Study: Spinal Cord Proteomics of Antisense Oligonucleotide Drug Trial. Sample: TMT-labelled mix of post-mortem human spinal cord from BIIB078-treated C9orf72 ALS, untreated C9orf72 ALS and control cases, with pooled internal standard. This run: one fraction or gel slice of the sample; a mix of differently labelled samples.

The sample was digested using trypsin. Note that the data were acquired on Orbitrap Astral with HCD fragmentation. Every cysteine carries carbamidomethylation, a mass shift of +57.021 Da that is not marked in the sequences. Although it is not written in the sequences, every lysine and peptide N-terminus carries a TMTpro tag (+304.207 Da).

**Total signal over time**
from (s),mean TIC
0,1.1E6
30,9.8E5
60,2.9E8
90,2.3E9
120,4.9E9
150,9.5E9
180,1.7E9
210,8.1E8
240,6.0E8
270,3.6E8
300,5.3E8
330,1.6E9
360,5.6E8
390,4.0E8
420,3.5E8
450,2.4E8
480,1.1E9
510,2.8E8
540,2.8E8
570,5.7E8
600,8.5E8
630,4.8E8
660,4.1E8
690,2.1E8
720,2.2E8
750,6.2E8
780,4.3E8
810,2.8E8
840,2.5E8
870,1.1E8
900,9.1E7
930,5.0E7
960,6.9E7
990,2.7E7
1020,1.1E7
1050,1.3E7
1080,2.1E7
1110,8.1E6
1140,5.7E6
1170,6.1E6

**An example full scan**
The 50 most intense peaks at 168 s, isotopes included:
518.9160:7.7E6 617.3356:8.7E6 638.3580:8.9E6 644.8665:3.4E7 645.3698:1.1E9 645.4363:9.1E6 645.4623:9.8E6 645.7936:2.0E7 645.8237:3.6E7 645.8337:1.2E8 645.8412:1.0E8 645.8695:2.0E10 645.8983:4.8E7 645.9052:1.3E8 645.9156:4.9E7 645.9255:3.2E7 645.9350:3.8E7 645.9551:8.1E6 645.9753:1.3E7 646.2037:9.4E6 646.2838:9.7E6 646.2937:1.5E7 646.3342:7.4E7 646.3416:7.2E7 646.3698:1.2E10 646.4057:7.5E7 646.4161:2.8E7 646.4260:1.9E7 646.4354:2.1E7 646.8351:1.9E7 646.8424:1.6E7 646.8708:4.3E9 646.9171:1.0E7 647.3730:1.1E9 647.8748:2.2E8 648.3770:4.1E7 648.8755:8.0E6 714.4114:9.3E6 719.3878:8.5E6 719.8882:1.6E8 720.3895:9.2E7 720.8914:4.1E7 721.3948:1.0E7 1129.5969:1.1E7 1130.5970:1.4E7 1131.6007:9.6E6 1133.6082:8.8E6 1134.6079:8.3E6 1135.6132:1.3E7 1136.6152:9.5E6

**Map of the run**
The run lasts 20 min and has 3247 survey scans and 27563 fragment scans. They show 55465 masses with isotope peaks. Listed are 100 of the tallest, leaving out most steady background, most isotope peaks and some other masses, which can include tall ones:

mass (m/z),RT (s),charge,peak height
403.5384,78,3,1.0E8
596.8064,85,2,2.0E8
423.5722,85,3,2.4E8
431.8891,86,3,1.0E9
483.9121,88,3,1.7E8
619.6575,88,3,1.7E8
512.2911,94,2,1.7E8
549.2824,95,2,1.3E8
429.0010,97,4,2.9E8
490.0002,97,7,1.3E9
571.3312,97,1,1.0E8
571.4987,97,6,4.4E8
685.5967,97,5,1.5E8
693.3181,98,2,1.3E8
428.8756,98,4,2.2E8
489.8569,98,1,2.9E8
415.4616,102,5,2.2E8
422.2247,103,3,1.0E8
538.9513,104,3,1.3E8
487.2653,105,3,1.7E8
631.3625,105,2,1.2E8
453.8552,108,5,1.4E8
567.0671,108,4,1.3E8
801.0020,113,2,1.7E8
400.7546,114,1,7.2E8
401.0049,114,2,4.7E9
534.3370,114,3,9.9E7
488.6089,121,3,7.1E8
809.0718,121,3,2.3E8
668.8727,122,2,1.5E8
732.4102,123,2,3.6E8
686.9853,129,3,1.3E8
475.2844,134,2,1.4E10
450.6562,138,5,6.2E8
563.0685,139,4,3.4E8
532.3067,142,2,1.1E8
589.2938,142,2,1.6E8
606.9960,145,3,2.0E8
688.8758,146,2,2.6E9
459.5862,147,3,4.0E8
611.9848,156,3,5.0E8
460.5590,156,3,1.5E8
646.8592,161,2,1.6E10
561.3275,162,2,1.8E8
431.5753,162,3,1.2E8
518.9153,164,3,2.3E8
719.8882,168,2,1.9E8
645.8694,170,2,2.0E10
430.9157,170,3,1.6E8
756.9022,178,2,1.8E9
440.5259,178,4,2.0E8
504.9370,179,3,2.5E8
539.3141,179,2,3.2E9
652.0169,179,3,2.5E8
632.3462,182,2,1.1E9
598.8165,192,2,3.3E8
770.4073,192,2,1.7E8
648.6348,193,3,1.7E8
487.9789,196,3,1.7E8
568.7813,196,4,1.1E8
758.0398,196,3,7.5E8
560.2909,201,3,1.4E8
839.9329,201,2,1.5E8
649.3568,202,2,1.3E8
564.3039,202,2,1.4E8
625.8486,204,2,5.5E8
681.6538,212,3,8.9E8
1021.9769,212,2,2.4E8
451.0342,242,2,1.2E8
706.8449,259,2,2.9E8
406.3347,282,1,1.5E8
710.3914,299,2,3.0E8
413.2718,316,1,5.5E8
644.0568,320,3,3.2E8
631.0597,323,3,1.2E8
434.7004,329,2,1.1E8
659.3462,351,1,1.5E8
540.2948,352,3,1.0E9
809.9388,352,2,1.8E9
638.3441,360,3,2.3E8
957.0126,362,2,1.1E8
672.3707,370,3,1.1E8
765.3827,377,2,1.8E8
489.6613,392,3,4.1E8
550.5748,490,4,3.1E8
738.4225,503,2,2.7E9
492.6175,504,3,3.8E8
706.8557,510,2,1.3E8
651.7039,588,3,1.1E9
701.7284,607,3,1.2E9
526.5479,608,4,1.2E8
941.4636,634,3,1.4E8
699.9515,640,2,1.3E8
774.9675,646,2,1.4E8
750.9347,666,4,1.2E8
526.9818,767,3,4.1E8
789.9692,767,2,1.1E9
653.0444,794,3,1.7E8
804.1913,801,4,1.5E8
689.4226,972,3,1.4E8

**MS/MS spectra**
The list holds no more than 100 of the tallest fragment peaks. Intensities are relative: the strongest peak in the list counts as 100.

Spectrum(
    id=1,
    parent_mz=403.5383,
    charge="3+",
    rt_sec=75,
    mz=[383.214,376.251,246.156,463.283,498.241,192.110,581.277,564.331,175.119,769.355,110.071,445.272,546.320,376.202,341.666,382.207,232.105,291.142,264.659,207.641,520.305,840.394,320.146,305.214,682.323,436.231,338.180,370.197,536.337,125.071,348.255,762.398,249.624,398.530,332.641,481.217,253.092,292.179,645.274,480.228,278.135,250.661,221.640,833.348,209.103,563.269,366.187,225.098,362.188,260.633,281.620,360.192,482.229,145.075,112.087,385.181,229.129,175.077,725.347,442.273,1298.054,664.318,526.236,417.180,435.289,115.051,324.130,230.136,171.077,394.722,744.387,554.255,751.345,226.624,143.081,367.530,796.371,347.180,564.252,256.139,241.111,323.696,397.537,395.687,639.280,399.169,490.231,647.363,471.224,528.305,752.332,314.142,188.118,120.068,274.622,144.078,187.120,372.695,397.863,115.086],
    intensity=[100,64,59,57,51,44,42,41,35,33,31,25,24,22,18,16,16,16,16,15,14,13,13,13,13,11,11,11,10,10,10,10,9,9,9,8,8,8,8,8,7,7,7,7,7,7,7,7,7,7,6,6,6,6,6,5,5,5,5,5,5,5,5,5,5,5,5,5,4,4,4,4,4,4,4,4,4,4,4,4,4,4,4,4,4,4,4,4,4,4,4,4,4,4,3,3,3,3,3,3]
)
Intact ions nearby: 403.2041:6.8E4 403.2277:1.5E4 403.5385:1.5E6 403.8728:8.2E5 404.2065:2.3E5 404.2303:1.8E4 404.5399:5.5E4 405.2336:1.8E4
Interpreted peaks: y1 +R at 175.119, y2 +A at 246.156, y3 +H at 383.214, y3 2+ at 192.110, y4 +D at 498.241, y4 2+ at 249.624, y5 +M[Oxidation] at 645.274, y7 +ST at 833.348, y7 2+ at 417.180, b1 +A at 376.251, b2 +S at 463.283, b3 +T at 564.331, b6 2+ +M[Oxidation]DH at 482.229, y2-NH3 at 229.129, y3-NH3 at 366.187, y4-H2O at 480.228, y4-NH3 at 481.217, y4-NH3 2+ at 241.111, y5-CH4SO at 581.277, y6-CH4SO at 682.323, y7-CH4SO at 769.355, y7-CH4SO 2+ at 385.181, b2-H2O at 445.272, b3-H2O at 546.320, b4-CH4SO at 647.363, b5-CH4SO at 762.398, a1 at 348.255, a2 at 435.289, a3 at 536.337, p-CH4SO 3+ at 382.207, p-H2O 3+ at 397.537, p-NH3 3+ at 397.863, int HA at 209.103, int DH-CO at 225.098, int DH at 253.092, int DHA at 324.130, immonium H at 110.071, immonium R-NH3 at 112.087, tag ion at 305.214
Assignment: ASTM[Oxidation]DHAR (almost certain, 99%)
Protein: Myelin basic protein (MBP, P02686)

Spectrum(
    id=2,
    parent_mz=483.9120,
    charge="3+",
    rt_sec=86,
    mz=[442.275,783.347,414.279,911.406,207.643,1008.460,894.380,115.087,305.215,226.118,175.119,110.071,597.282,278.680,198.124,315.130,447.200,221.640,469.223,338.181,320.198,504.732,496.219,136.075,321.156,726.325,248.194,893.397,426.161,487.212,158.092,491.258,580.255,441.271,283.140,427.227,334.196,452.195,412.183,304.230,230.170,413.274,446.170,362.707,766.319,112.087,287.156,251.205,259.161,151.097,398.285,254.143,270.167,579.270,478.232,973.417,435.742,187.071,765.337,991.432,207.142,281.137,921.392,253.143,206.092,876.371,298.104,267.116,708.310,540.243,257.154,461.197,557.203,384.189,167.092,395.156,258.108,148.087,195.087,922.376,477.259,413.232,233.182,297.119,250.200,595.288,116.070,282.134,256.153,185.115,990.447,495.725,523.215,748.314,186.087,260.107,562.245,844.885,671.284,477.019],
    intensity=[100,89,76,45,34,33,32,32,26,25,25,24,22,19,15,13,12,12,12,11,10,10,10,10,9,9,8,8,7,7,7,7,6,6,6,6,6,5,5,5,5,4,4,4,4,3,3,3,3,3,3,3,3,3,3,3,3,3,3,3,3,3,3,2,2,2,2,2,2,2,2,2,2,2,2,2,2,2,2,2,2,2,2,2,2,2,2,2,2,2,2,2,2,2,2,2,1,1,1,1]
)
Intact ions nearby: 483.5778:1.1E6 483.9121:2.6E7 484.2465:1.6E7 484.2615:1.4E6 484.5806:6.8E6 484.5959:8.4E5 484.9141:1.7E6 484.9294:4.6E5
Interpreted peaks: y1 +R at 175.119, y2 +Y at 338.181, y3 +M at 469.223, y4 +Q at 597.282, y5 +E at 726.325, y6 +G at 783.347, y7 +Q at 911.406, y8 +P at 1008.460, y8 2+ at 504.732, b1 +H at 442.275, b1 2+ at 221.640, b2 2+ +P at 270.167, b3 2+ +Q at 334.196, b4 2+ +G at 362.707, b5 2+ +E at 427.227, b6 2+ +Q at 491.258, y1-NH3 at 158.092, y2-NH3 at 321.156, y3-NH3 at 452.195, y4-H2O at 579.270, y4-NH3 at 580.255, y5-H2O at 708.310, y6-H2O at 765.337, y6-NH3 at 766.319, y7-H2O at 893.397, y7-NH3 at 894.380, y7-H2O 2+ at 447.200, y8-H2O at 990.447, y8-NH3 at 991.432, y8-H2O 2+ at 495.725, y8-NH3 2+ at 496.219, a1 at 414.279, int QG at 186.087, int GE at 187.071, int PQ-CO at 198.124, int PQ at 226.118, int EQ at 258.108, int QM at 260.107, int PQG at 283.140, int QGE-H2O at 297.119, int QGE at 315.130, int PQGE at 412.183, int GEQM at 446.170, int PQGEQ at 540.243, int PQGEQM at 671.284, immonium H at 110.071, immonium R-NH3 at 112.087, immonium Y at 136.075, tag ion at 305.215
Assignment: HPQGEQMYR (almost certain, 99%)
Protein: Plectin (PLEC, Q15149)

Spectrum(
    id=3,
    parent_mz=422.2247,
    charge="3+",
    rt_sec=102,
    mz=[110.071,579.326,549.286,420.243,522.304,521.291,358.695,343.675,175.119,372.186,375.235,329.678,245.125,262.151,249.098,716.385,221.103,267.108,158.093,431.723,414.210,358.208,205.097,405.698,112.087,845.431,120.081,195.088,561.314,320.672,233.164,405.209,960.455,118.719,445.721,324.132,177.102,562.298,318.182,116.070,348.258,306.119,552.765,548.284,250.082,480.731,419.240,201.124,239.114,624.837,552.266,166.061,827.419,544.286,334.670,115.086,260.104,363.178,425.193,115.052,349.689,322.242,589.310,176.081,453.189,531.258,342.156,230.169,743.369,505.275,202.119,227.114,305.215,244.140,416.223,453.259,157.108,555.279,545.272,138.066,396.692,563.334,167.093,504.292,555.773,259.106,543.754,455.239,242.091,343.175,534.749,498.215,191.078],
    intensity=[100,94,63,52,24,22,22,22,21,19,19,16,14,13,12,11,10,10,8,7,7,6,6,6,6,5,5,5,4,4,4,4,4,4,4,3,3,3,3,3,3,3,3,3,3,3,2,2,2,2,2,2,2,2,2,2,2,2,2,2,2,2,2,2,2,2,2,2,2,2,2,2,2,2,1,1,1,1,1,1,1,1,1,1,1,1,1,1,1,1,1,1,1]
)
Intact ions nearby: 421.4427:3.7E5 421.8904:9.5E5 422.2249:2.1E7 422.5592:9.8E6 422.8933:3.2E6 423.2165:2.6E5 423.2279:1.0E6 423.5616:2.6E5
Interpreted peaks: y1 +R at 175.119, y2 +S at 262.151, y3 +I at 375.235, y4 +F at 522.304, y5 +G at 579.326, y6 +H at 716.385, y6 2+ at 358.695, y7 +E at 845.431, b1 +D at 420.243, b2 +E at 549.286, b3 2+ +H at 343.675, b4 +G at 743.369, b4 2+ at 372.186, b5 2+ +F at 445.721, y1-H2O at 157.108, y1-NH3 at 158.093, y2-H2O at 244.140, y2-NH3 at 245.125, y3-NH3 at 358.208, y4-H2O at 504.292, y4-NH3 at 505.275, y5-H2O at 561.314, y5-NH3 at 562.298, y6-H2O 2+ at 349.689, y7-H2O at 827.419, y7-H2O 2+ at 414.210, b3-H2O 2+ at 334.670, b4-H2O 2+ at 363.178, a2 at 521.291, p-H2O 3+ at 416.223, int HG-CO at 167.093, int GF-CO at 177.102, int HG at 195.088, int IS at 201.124, int GF at 205.097, int EH-CO at 239.114, int EH-H2O at 249.098, int EH at 267.108, int EHG-H2O at 306.119, int GFI at 318.182, int EHG at 324.132, int HGF at 342.156, int HGFI at 455.239, immonium H at 110.071, immonium R-NH3 at 112.087, immonium F at 120.081, tag ion at 305.215
Assignment: DEHGFISR (almost certain, 99%)
Protein: Alpha-crystallin B chain (CRYAB, P02511) (or a close relative)

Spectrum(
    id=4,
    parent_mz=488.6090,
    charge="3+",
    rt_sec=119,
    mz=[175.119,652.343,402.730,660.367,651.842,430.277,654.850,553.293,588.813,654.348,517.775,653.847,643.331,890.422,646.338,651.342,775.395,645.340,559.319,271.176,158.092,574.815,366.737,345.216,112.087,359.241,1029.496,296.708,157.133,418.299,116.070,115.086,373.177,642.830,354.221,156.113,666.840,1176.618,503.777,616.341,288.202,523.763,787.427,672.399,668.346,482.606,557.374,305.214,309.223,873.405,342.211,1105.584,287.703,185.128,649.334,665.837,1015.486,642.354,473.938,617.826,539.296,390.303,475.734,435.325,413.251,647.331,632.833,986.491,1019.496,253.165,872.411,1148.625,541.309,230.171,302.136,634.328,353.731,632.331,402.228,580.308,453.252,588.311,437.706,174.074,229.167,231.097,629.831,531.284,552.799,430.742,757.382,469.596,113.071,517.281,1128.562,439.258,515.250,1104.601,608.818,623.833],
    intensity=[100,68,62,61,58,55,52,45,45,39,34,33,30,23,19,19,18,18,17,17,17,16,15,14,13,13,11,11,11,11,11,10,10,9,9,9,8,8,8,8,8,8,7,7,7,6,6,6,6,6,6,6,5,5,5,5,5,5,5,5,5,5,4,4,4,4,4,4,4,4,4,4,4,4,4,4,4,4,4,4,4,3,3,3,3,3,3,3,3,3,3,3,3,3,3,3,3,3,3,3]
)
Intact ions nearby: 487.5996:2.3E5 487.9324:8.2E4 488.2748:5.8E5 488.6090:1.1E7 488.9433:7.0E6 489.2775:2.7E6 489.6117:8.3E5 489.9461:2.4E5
Interpreted peaks: y1 +R at 175.119, y2 +I at 288.202, y3 +A at 359.241, y4 +A at 430.277, y5 +E at 559.319, y6 +T at 660.367, y7 +D at 775.395, y8 +D at 890.422, y9 2+ +R at 523.763, b1 +L at 418.299, b2 2+ +R at 287.703, b3 2+ +D at 345.216, b4 2+ +D at 402.730, b5 2+ +T at 453.252, b6 2+ +E at 517.775, b7 +A at 1105.584, b7 2+ at 553.293, b8 +A at 1176.618, b8 2+ at 588.813, y1-NH3 at 158.092, y2-NH3 at 271.176, y3-NH3 at 342.211, y4-NH3 at 413.251, y5-H2O at 541.309, y6-H2O at 642.354, y7-H2O at 757.382, y8-H2O at 872.411, y9-NH3 at 1029.496, y9-NH3 2+ at 515.250, b2-NH3 at 557.374, b3-NH3 at 672.399, b4-NH3 at 787.427, a1 at 390.303, a8 at 1148.625, p-H2O 3+ at 482.606, int AI-CO at 157.133, int AI at 185.128, int TE at 231.097, int TEA at 302.136, immonium R-NH3 at 112.087, tag ion at 305.214
Assignment: LRDDTEAAIR (almost certain, 99%)
Protein: Neurofilament medium polypeptide (NEFM, P07197)

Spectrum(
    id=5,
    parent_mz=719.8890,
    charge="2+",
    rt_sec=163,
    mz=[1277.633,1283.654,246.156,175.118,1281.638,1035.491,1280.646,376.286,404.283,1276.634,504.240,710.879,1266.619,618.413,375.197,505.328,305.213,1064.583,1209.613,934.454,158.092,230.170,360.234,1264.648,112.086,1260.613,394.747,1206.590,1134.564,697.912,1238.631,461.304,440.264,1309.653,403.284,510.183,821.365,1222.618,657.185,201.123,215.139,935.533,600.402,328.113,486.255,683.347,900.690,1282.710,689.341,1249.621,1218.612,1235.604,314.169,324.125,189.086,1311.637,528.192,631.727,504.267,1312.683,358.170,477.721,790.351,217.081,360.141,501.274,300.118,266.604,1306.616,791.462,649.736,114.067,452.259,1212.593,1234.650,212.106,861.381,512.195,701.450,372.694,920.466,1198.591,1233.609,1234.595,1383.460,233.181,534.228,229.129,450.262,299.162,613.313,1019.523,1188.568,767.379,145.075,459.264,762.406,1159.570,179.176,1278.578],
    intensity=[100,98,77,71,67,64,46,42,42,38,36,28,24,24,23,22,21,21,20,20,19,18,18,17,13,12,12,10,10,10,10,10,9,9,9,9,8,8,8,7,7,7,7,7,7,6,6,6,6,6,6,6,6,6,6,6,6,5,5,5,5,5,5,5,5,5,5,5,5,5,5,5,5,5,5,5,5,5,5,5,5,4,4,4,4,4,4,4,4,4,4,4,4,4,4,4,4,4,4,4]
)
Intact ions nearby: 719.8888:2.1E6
Interpreted peaks: y1 +R at 175.118, y2 +A at 246.156, y3 +E at 375.197, y4 +E at 504.240, y7 +TSE at 821.365, y8 +L at 934.454, y9 +T at 1035.491, b1 +V at 404.283, b2 +T at 505.328, b3 +L at 618.413, b6 +TSE at 935.533, b7 +E at 1064.583, b9 +EA at 1264.648, y1-NH3 at 158.092, y2-NH3 at 229.129, y3-NH3 at 358.170, b3-H2O at 600.402, b4-H2O at 701.450, a1 at 376.286, p-H2O 2+ at 710.879, immonium R-NH3 at 112.086, tag ion at 305.213
Assignment: VTLTSEEEAR (almost certain, 99%)
Protein: L-lactate dehydrogenase A chain (LDHA, P00338)

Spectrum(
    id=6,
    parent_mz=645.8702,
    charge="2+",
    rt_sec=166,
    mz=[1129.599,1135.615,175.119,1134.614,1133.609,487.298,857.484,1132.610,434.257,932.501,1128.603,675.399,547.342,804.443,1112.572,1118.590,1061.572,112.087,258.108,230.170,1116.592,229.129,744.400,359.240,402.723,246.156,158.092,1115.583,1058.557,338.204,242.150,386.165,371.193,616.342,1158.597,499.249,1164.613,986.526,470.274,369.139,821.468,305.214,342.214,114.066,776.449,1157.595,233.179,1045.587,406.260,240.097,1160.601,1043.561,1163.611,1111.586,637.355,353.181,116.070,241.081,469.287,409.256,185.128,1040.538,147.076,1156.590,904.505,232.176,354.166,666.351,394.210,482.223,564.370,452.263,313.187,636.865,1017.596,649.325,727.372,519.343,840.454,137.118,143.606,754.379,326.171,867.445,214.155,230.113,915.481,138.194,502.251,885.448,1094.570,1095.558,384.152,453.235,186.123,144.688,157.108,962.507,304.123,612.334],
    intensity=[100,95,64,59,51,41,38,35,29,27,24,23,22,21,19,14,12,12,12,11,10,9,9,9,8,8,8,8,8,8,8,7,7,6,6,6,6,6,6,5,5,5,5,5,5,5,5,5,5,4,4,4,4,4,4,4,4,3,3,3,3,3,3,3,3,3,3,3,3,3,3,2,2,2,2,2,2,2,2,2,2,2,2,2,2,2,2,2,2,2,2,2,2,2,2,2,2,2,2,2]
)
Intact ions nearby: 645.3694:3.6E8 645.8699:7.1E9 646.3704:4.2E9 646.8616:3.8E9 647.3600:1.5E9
Interpreted peaks: y1 +R at 175.119, y2 +A at 246.156, y3 +L at 359.240, y4 +Q at 487.298, y5 +E at 616.342, y6 +Q at 744.400, y7 +L at 857.484, b1 +E at 434.257, b2 +L at 547.342, b3 +Q at 675.399, b4 +E at 804.443, b5 +Q at 932.501, b6 +L at 1045.587, y1-H2O at 157.108, y1-NH3 at 158.092, y2-NH3 at 229.129, y3-NH3 at 342.214, y4-H2O at 469.287, y4-NH3 at 470.274, y6-NH3 at 727.372, y7-NH3 at 840.454, b5-NH3 at 915.481, a1 at 406.260, a2 at 519.343, a4 at 776.449, a5 at 904.505, a6 at 1017.596, p-H2O 2+ at 636.865, p-NH3 2+ at 637.355, int QLA at 313.187, int LQE-H2O at 353.181, int LQE at 371.193, int QEQ at 386.165, int LQEQ at 499.249, immonium R-NH3 at 112.087, tag ion at 305.214
Assignment: ELQEQLAR (almost certain, 99%)
Protein: Glial fibrillary acidic protein (GFAP, P14136)

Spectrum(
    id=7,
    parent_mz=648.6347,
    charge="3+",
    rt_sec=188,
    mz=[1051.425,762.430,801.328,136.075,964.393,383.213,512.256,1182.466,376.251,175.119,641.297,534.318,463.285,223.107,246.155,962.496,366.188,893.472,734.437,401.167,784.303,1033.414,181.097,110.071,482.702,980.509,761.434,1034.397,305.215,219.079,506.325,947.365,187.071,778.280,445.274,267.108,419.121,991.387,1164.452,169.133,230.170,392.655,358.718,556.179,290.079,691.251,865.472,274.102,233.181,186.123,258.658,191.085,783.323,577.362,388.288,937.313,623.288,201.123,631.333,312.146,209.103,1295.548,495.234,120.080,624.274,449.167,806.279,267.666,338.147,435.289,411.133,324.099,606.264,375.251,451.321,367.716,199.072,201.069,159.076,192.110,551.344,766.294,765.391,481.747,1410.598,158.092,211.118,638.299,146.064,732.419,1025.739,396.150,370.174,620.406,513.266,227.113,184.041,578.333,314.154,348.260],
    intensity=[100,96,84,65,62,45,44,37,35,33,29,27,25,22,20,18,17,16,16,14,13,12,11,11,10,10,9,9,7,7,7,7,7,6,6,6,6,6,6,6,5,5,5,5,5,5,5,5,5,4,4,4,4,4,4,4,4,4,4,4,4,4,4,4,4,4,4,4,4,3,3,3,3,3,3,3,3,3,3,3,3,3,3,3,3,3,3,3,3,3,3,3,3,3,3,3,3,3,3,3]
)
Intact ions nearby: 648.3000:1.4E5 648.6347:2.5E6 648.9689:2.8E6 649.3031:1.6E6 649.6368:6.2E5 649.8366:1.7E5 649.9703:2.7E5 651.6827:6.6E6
Interpreted peaks: y1 +R at 175.119, y2 +A at 246.155, y3 +H at 383.213, y3 2+ at 192.110, y4 +E at 512.256, y5 +E at 641.297, y6 +C at 801.328, y6 2+ at 401.167, y7 +Y at 964.393, y7 2+ at 482.702, y8 +S at 1051.425, y9 +M at 1182.466, y10 +L at 1295.548, b1 +A at 376.251, b2 +S at 463.285, b3 +A at 534.318, b5 +DL at 762.430, b6 +M at 893.472, b7 +S at 980.509, y1-NH3 at 158.092, y3-NH3 at 366.188, y4-NH3 at 495.234, y5-H2O at 623.288, y5-NH3 at 624.274, y5-H2O 2+ at 312.146, y6-H2O at 783.323, y6-NH3 at 784.303, y6-NH3 2+ at 392.655, y7-NH3 at 947.365, y8-H2O at 1033.414, y8-NH3 at 1034.397, y9-H2O at 1164.452, b2-H2O at 445.274, b4-H2O at 631.333, b7-H2O at 962.496, a1 at 348.260, a2 at 435.289, a3 at 506.325, a5 at 734.437, a6 at 865.472, int SA at 159.076, int AD at 187.071, int MS-CO at 191.085, int MS-H2O at 201.069, int HA at 209.103, int MS at 219.079, int EH at 267.108, int SAD at 274.102, int CE at 290.079, int YC at 324.099, int EHA at 338.147, int EEH at 396.150, int SYC at 411.133, int CEE at 419.121, int CEEH at 556.179, immonium H at 110.071, immonium Y at 136.075, tag ion at 305.215
Assignment: ASADLMSYCEEHAR (almost certain, 99%)
Protein: Guanine nucleotide-binding protein G(I)/G(S)/G(O) subunit gamma-12 (GNG12, Q9UBI6)

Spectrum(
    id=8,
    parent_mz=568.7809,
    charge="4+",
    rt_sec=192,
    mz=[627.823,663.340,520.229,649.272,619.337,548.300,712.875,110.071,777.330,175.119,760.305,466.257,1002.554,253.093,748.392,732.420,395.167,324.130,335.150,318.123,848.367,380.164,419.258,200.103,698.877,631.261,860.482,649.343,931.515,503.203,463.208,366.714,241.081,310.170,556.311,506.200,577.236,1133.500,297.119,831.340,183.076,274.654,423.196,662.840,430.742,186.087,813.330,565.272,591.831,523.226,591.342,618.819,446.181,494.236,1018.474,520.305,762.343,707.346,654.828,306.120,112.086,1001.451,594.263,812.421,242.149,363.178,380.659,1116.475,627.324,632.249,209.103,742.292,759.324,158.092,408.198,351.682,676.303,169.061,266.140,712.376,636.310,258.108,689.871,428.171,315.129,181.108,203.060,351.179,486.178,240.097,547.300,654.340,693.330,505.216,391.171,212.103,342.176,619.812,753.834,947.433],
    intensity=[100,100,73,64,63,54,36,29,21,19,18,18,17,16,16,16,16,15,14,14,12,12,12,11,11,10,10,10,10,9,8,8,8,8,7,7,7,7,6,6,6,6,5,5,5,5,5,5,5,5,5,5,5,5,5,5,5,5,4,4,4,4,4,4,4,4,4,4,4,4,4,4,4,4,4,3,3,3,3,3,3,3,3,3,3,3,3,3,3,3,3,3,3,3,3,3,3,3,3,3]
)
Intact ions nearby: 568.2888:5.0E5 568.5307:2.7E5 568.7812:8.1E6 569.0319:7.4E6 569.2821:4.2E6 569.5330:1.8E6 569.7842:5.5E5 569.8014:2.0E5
Interpreted peaks: y1 +R at 175.119, y2 +C at 335.150, y3 +Q at 463.208, y4 +G at 520.229, y5 +E at 649.272, y6 +Q at 777.330, y7 +A at 848.367, y8 +V at 947.433, y9 +A at 1018.474, y10 +D at 1133.500, b1 +N at 419.258, b2 +E at 548.300, b3 +A at 619.337, b4 +I at 732.420, b5 +Q at 860.482, b6 +A at 931.515, b7 +A at 1002.554, b9 2+ +HD at 627.823, b10 2+ +A at 663.340, b11 2+ +V at 712.875, b12 2+ +A at 748.392, b13 2+ +Q at 812.421, y1-NH3 at 158.092, y2-NH3 at 318.123, y3-NH3 at 446.181, y4-NH3 at 503.203, y5-H2O at 631.261, y5-NH3 at 632.249, y6-H2O at 759.324, y6-NH3 at 760.305, y6-H2O 2+ at 380.164, y6-NH3 2+ at 380.659, y7-NH3 at 831.340, y9-NH3 at 1001.451, y10-NH3 at 1116.475, y14-NH3 2+ at 762.343, b9-H2O 2+ at 618.819, b10-H2O 2+ at 654.340, b10-NH3 2+ at 654.828, a2 at 520.305, a3 at 591.342, int AH-CO at 181.108, int GQ at 186.087, int QA at 200.103, int AH at 209.103, int QE-H2O at 240.097, int IQ at 242.149, int HD at 253.093, int QE at 258.108, int QEG-H2O at 297.119, int QEG at 315.129, int AHD at 324.130, int AAHD at 395.167, int QAAH at 408.198, int HDAV at 423.196, immonium H at 110.071, immonium R-NH3 at 112.086
Assignment: NEAIQAAHDAVAQEGQCR (almost certain, 99%)
Protein: Ubiquitin carboxyl-terminal hydrolase isozyme L1 (UCHL1, P09936)

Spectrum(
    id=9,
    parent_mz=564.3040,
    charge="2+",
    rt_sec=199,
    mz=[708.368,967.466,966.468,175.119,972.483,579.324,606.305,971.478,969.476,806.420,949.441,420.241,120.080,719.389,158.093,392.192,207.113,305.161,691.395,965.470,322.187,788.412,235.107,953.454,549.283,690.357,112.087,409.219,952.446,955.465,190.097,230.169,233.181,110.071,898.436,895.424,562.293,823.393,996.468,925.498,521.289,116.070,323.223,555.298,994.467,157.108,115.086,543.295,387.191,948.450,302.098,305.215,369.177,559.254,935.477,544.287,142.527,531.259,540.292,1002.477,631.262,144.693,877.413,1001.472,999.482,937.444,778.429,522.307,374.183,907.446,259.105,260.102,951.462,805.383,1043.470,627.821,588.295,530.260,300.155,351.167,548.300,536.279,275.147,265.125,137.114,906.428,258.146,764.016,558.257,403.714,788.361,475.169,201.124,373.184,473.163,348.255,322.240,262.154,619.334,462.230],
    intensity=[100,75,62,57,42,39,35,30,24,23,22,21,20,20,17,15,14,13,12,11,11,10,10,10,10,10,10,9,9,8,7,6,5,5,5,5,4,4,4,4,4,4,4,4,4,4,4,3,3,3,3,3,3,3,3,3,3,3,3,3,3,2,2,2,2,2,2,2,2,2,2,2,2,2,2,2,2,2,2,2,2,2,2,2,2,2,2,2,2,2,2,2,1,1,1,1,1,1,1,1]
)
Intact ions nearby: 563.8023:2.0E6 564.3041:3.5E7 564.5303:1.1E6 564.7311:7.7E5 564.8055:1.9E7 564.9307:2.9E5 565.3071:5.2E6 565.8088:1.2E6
Interpreted peaks: y1 +R at 175.119, y2 +F at 322.187, y3 +S at 409.219, y4 +I at 522.307, y5 +G at 579.324, y6 +E at 708.368, b1 +D at 420.241, b2 +E at 549.283, b3 +G at 606.305, b4 +I at 719.389, b5 +S at 806.420, y1-H2O at 157.108, y1-NH3 at 158.093, y2-NH3 at 305.161, y3-NH3 at 392.192, y5-NH3 at 562.293, y6-H2O at 690.357, b3-H2O at 588.295, b5-H2O at 788.412, b6-H2O at 935.477, a2 at 521.289, a4 at 691.395, a5 at 778.429, p-H2O 2+ at 555.298, int IS at 201.124, int SF-CO at 207.113, int SF at 235.107, int GIS at 258.146, int EGI at 300.155, immonium R-NH3 at 112.087, immonium F at 120.080, tag ion at 305.215
Assignment: DEGISFR (almost certain, 99%)
Protein: Peroxiredoxin-1 (PRDX1, Q06830)

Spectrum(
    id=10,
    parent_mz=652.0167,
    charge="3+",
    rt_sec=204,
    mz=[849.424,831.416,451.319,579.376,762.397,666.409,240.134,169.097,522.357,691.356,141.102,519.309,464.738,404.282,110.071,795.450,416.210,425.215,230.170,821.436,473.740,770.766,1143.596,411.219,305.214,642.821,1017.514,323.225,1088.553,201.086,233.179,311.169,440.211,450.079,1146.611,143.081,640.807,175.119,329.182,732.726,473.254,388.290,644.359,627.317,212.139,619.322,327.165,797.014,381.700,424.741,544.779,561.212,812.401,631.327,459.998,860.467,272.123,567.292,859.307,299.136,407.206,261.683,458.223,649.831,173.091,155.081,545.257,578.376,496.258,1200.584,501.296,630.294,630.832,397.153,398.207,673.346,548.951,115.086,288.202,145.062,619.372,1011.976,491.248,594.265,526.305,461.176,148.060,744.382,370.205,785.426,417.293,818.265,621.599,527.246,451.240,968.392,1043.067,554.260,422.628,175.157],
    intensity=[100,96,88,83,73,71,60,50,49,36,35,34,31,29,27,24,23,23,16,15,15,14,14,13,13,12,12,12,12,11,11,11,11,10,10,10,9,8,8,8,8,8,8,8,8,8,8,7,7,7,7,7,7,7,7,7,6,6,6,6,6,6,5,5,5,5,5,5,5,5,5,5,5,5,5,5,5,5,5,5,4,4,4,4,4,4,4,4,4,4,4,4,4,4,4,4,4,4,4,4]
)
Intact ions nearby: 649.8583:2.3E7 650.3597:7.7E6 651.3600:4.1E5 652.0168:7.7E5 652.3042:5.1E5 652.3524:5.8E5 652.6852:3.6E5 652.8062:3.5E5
Interpreted peaks: y1 +K at 451.319, y2 +A at 522.357, y2 2+ at 261.683, y3 +G at 579.376, y4 +S at 666.409, y5 +E at 795.450, b1 +V at 404.282, b2 +N[Deamidated] at 519.309, b4 +GD at 691.356, b5 +A at 762.397, b6 +S at 849.424, b8 +PA at 1017.514, b9 +A at 1088.553, y6-H2O 2+ at 424.741, b2-H2O at 501.296, b4-H2O at 673.346, b5-H2O at 744.382, b6-H2O at 831.416, a6 at 821.436, int AA-CO at 115.086, int PA-CO at 141.102, int AA at 143.081, int SG at 145.062, int PA at 169.097, int AE-CO at 173.091, int AE at 201.086, int PAA at 240.134, int AAE at 272.123, int PAAA at 311.169, int ASPA at 327.165, int PAAAE at 440.211, int PAAAES at 527.246, tag ion at 305.214
Assignment: VN[Deamidated]GDASPAAAESGAK (almost certain, 99%)
Protein: Myristoylated alanine-rich C-kinase substrate (MARCKS, P29966)

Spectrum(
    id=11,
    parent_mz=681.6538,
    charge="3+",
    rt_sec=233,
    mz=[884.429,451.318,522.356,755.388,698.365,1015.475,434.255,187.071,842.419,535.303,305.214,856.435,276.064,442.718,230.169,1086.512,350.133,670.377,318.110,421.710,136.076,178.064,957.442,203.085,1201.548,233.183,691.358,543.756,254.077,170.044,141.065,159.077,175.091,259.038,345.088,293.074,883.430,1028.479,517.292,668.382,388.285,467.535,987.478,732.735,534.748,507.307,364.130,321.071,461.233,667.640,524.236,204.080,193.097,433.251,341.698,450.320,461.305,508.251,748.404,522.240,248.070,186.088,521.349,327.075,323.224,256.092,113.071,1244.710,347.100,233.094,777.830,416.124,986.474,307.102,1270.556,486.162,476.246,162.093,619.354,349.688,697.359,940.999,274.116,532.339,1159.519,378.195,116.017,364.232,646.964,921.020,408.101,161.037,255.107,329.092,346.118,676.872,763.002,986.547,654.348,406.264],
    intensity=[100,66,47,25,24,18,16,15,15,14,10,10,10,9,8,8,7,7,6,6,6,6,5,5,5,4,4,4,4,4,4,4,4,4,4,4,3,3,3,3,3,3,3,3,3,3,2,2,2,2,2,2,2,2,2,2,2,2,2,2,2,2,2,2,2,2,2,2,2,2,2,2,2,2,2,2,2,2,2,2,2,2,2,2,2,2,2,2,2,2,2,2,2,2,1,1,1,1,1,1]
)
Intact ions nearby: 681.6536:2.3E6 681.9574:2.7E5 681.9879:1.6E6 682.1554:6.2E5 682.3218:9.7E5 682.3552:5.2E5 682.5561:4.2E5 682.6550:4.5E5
Interpreted peaks: y1 +K at 451.318, y2 +A at 522.356, y3 2+ +C at 341.698, y4 +C at 842.419, y4 2+ at 421.710, y5 +D at 957.442, y6 +A at 1028.479, y7 +M at 1159.519, b1 +E at 434.255, b2 +T at 535.303, b3 +Y at 698.365, b4 +G at 755.388, b5 +E at 884.429, b6 +M at 1015.475, b7 +A at 1086.512, y8-H2O at 1270.556, b2-H2O at 517.292, a1 at 406.264, a2 at 507.307, a3 at 670.377, a5 at 856.435, a6 at 987.478, int GE-CO at 159.077, int MA-CO at 175.091, int GE at 187.071, int MA at 203.085, int DC-CO at 248.070, int DC at 276.064, int GEM at 318.110, int ADC at 347.100, int YGE at 350.133, immonium Y at 136.076, tag ion at 305.214
Assignment: ETYGEMADCCAK (almost certain, 99%)
Protein: Albumin (ALB, P02768)

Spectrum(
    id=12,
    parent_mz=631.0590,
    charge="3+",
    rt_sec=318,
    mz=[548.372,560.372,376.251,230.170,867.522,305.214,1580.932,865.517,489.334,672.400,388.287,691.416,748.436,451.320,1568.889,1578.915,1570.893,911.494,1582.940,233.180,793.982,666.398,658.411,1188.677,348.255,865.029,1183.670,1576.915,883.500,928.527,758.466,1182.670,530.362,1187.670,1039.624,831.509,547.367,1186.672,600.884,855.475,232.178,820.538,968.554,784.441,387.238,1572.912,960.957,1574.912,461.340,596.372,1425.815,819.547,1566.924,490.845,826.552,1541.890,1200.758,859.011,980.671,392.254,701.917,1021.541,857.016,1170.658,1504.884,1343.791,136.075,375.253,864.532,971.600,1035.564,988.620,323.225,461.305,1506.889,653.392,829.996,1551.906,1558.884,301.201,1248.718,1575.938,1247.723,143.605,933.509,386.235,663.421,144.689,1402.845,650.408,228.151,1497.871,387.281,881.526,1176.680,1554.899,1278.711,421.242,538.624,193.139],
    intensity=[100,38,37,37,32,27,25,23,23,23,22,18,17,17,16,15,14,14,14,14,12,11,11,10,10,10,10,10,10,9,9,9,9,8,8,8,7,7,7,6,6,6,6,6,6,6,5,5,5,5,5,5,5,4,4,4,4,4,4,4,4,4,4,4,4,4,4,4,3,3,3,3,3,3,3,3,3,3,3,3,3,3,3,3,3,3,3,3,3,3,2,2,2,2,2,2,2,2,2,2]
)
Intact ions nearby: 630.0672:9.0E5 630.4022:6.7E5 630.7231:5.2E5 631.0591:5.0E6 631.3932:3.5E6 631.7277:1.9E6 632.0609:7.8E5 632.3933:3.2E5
Interpreted peaks: y1 +K at 451.320, y2 +P at 548.372, y3 +K at 980.671, y3 2+ at 490.845, y5 +GY at 1200.758, y5 2+ at 600.884, y6 2+ +M at 666.398, y7 +A at 1402.845, y7 2+ at 701.917, y8 2+ +L at 758.466, b1 +A at 376.251, b2 +L at 489.334, b3 +A at 560.372, b4 +M at 691.416, b5 +G at 748.436, b6 +Y at 911.494, b7 +K at 1343.791, b7 2+ at 672.400, y2-H2O at 530.362, a1 at 348.255, a2 at 461.340, a4 at 663.421, a6 at 883.500, int GYK at 653.392, immonium Y at 136.075, tag ion at 305.214
Assignment: ALAMGYKPK (almost certain, 99%)
Protein: Trifunctional enzyme subunit beta, mitochondrial (HADHB, P55084)

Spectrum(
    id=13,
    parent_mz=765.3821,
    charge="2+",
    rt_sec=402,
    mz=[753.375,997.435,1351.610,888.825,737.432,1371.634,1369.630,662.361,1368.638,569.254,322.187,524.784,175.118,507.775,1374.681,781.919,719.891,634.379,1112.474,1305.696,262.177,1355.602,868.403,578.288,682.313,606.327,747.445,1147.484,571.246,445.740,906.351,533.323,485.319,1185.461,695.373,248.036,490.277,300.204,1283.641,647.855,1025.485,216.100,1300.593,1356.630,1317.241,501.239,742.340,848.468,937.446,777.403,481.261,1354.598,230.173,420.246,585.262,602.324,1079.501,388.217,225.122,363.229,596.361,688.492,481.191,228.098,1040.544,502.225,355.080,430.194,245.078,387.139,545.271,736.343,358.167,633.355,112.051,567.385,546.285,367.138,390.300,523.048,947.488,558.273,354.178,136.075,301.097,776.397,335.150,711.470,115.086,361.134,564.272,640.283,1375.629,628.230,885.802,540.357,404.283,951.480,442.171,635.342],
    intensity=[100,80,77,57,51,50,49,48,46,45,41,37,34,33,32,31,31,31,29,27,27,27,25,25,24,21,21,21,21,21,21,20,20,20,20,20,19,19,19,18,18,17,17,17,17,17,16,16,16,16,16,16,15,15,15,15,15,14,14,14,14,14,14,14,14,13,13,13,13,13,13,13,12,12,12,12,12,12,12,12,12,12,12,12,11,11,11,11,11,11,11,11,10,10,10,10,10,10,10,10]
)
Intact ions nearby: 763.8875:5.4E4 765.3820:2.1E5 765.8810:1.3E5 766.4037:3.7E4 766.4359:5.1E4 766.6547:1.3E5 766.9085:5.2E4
Interpreted peaks: y1 +R at 175.118, y2 +C at 335.150, y4 +AY at 569.254, y5 +A at 640.283, y6 +L at 753.375, y7 +D at 868.403, y8 +E at 997.435, y9 +D at 1112.474, b2 +LD at 533.323, b3 +E at 662.361, b4 +D at 777.403, y3-NH3 at 481.191, y6-NH3 at 736.343, a1 at 390.300, a3 at 634.379, immonium Y at 136.075
Assignment: LDEDLAAYCR (almost certain, 99%)
Protein: 2',3'-cyclic-nucleotide 3'-phosphodiesterase (CNP, P09543)

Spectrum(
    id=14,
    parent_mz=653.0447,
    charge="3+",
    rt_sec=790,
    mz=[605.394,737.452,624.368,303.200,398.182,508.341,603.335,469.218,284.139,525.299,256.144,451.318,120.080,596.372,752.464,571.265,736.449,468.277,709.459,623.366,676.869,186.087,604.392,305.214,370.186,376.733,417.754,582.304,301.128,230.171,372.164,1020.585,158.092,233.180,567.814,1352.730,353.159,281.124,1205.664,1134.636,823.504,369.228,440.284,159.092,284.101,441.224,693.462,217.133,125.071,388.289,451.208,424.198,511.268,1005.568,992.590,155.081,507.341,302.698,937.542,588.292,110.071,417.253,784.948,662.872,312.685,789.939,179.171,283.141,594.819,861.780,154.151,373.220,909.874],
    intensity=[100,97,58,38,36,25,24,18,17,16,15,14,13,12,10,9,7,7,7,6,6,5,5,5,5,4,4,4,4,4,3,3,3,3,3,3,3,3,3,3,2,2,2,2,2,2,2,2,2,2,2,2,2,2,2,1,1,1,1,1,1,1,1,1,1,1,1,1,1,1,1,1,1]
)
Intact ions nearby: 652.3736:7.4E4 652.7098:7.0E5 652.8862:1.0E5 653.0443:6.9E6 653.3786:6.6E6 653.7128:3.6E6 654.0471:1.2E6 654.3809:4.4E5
Interpreted peaks: y1 +K at 451.318, y2 +G at 508.341, y3 +P at 605.394, y3 2+ at 303.200, y4 +F at 752.464, y4 2+ at 376.733, y5 +A at 823.504, y6 +N at 937.542, b1 +Y at 468.277, b2 +G at 525.299, b3 +V at 624.368, b4 +L at 737.452, b6 +PW at 1020.585, b7 +N at 1134.636, b8 +A at 1205.664, b9 +F at 1352.730, a1 at 440.284, a3 at 596.372, a4 at 709.459, a6 at 992.590, int PG at 155.081, int NA-CO at 158.092, int NA at 186.087, int PW-CO at 256.144, int PW at 284.139, int WN at 301.128, int WNA at 372.164, int PWN at 398.182, int PWNA at 469.218, int LPWN at 511.268, immonium F at 120.080, immonium W at 159.092, tag ion at 305.214
Assignment: YGVLPWNAFPGK (almost certain, 99%)
Protein: Myelin proteolipid protein (PLP1, P60201)

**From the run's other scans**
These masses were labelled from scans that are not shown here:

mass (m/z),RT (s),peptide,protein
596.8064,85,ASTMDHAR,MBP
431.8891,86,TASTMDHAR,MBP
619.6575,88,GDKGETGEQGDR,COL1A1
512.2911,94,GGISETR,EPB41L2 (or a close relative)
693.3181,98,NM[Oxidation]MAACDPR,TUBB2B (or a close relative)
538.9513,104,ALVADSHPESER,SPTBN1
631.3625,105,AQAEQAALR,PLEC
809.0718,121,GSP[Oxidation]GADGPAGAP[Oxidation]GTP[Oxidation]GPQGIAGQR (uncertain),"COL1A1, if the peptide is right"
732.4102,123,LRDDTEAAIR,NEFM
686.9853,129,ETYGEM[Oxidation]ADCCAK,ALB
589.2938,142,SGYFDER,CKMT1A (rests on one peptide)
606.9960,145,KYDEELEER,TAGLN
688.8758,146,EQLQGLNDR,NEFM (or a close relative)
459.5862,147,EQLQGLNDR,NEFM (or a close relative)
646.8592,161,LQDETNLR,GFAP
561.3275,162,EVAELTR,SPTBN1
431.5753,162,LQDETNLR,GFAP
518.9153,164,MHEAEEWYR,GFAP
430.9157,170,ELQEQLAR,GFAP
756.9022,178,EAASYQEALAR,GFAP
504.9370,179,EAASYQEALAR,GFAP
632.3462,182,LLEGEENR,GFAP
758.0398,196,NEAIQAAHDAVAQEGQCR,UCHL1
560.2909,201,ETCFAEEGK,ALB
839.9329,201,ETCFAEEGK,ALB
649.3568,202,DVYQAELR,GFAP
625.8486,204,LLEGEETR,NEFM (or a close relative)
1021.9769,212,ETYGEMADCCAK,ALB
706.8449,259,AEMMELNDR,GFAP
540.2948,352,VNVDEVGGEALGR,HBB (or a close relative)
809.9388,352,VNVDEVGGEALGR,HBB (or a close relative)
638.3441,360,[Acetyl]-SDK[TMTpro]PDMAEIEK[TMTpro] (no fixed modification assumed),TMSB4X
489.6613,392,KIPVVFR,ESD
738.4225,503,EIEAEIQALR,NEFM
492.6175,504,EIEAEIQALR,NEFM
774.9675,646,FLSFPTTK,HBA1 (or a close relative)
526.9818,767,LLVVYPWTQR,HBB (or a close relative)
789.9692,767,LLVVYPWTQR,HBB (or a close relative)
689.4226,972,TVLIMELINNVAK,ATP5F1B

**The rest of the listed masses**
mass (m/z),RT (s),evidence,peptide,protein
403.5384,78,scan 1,ASTM[Oxidation]DHAR,MBP
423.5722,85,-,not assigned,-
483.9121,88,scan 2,HPQGEQMYR,PLEC
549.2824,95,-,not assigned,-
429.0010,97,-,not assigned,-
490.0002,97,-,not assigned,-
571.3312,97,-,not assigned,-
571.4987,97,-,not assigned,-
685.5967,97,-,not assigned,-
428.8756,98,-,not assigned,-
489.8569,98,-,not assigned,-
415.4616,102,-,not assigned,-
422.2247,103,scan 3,DEHGFISR,CRYAB (or a close relative)
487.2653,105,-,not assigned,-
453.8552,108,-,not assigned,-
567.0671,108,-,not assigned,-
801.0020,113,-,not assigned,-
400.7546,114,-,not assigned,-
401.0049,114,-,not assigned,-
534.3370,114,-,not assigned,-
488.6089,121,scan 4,LRDDTEAAIR,NEFM
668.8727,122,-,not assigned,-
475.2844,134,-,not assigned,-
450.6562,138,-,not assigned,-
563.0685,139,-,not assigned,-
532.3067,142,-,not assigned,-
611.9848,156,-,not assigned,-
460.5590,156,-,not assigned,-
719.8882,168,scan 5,VTLTSEEEAR,LDHA
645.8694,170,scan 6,ELQEQLAR,GFAP
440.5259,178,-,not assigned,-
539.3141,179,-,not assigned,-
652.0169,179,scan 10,VN[Deamidated]GDASPAAAESGAK,MARCKS
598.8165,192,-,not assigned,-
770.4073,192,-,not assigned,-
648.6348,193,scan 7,ASADLMSYCEEHAR,GNG12
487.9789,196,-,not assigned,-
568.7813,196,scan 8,NEAIQAAHDAVAQEGQCR,UCHL1
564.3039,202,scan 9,DEGISFR,PRDX1
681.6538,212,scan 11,ETYGEMADCCAK,ALB
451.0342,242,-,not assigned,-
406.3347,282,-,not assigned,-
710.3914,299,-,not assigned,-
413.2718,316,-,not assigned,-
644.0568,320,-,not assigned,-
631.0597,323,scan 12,ALAMGYKPK,HADHB
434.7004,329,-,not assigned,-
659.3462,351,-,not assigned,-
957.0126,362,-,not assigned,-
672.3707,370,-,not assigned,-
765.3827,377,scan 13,LDEDLAAYCR,CNP
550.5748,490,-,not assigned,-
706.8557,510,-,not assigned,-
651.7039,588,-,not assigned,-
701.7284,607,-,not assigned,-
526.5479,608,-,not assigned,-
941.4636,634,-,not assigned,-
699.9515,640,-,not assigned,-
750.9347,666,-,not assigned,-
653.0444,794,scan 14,YGVLPWNAFPGK,PLP1
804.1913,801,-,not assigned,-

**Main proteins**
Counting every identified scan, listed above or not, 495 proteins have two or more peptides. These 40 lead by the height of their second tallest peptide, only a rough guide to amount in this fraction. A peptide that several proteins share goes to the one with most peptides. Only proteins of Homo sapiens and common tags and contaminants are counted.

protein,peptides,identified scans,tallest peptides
"Neurofilament medium polypeptide (NEFM, P07197)",16,37,2.7E9 2.6E9 7.1E8
"Glial fibrillary acidic protein (GFAP, P14136)",50,137,2.0E10 1.8E9 1.1E9
"Hemoglobin subunit beta (HBB, P68871)",11,40,1.8E9 1.1E9 3.1E7
"Myelin basic protein (MBP, P02686)",9,16,1.0E9 2.0E8 1.9E7
"Collagen alpha-1(I) chain (COL1A1, P02452)",4,7,2.3E8 1.7E8 3.4E7
"Albumin (ALB, P02768)",15,31,8.9E8 1.5E8 2.3E7
"Spectrin beta chain, non-erythrocytic 1 (SPTBN1, Q01082)",17,22,1.8E8 1.3E8 5.9E7
"Plectin (PLEC, Q15149)",20,28,1.7E8 1.2E8 2.4E7
"Band 4.1-like protein 2 (EPB41L2, O43491)",6,11,1.7E8 8.1E7 7.8E6
"Actin, cytoplasmic 2 (ACTG1, P63261)",8,34,6.1E9 7.9E7 3.1E7
"Septin-7 (SEPTIN7, Q16181)",5,9,8.9E7 7.5E7 1.2E6
"Tubulin beta-2B chain (TUBB2B, Q9BVA1) (or a close relative)",19,32,1.3E8 6.5E7 1.7E7
"Prelamin-A/C (LMNA, P02545)",4,5,9.2E7 6.1E7 1.0E6
"Alpha-crystallin B chain (CRYAB, P02511)",4,5,1.0E8 5.1E7 6.8E5
"Vimentin (VIM, P08670)",11,16,5.0E7 4.7E7 2.3E7
"Spectrin alpha chain, non-erythrocytic 1 (SPTAN1, Q13813)",19,30,7.7E7 3.5E7 1.7E7
"Ubiquitin carboxyl-terminal hydrolase isozyme L1 (UCHL1, P09936)",7,14,7.5E8 3.3E7 1.8E7
"Transgelin (TAGLN, Q01995)",2,4,2.0E8 3.1E7
"Thymosin beta-4 (TMSB4X, P62328)",2,8,2.3E8 2.8E7
"Sodium/potassium-transporting ATPase subunit alpha-1 (ATP1A1, P05023)",6,9,8.3E7 2.1E7 2.4E6
"Filamin-C (FLNC, Q14315)",4,8,3.6E7 2.1E7 8.3E6
"Microtubule-associated protein 1B (MAP1B, P46821)",10,15,5.4E7 2.0E7 8.7E6
"Neurofilament heavy polypeptide (NEFH, P12036)",9,12,6.6E7 2.0E7 7.1E6
"Heat shock cognate 71 kDa protein (HSPA8, P11142)",4,9,3.1E7 2.0E7 4.6E6
"Hemoglobin subunit alpha (HBA1, P69905)",8,12,1.4E8 1.9E7 1.3E6
"Neuroblast differentiation-associated protein AHNAK (AHNAK, Q09666)",8,14,2.4E7 1.6E7 1.6E7
"Protein S100-B (S100B, P04271)",9,13,2.4E7 1.5E7 1.0E7
"Peroxiredoxin-1 (PRDX1, Q06830)",4,5,1.4E8 1.5E7 4.3E5
"ADP/ATP translocase 1 (SLC25A4, P12235) (or a close relative)",3,10,3.5E8 1.4E7 5.3E5
"Cytochrome b-c1 complex subunit 6, mitochondrial (UQCRH, P07919)",2,3,2.7E7 1.4E7
"Annexin A11 (ANXA11, P50995)",2,6,1.6E7 1.3E7
"Tropomyosin alpha-4 chain (TPM4, P67936)",6,8,3.1E7 1.2E7 5.9E6
"Collagen alpha-1(VI) chain (COL6A1, P12109)",3,5,1.7E7 1.2E7 3.5E5
"Unconventional myosin-Id (MYO1D, O94832)",2,3,1.2E7 1.2E7
"Myosin-9 (MYH9, P35579)",8,13,1.2E7 1.1E7 4.8E6
"Annexin A5 (ANXA5, P08758)",7,10,1.1E7 1.1E7 6.4E6
"Ezrin (EZR, P15311)",5,5,2.9E7 1.1E7 2.4E6
"2',3'-cyclic-nucleotide 3'-phosphodiesterase (CNP, P09543)",6,12,1.8E8 1.0E7 1.3E6
"Dynamin-1-like protein (DNM1L, O00429)",5,8,1.9E7 9.7E6 4.6E6
"Guanine nucleotide-binding protein G(I)/G(S)/G(O) subunit gamma-12 (GNG12, Q9UBI6)",4,7,1.7E8 9.5E6 3.9E5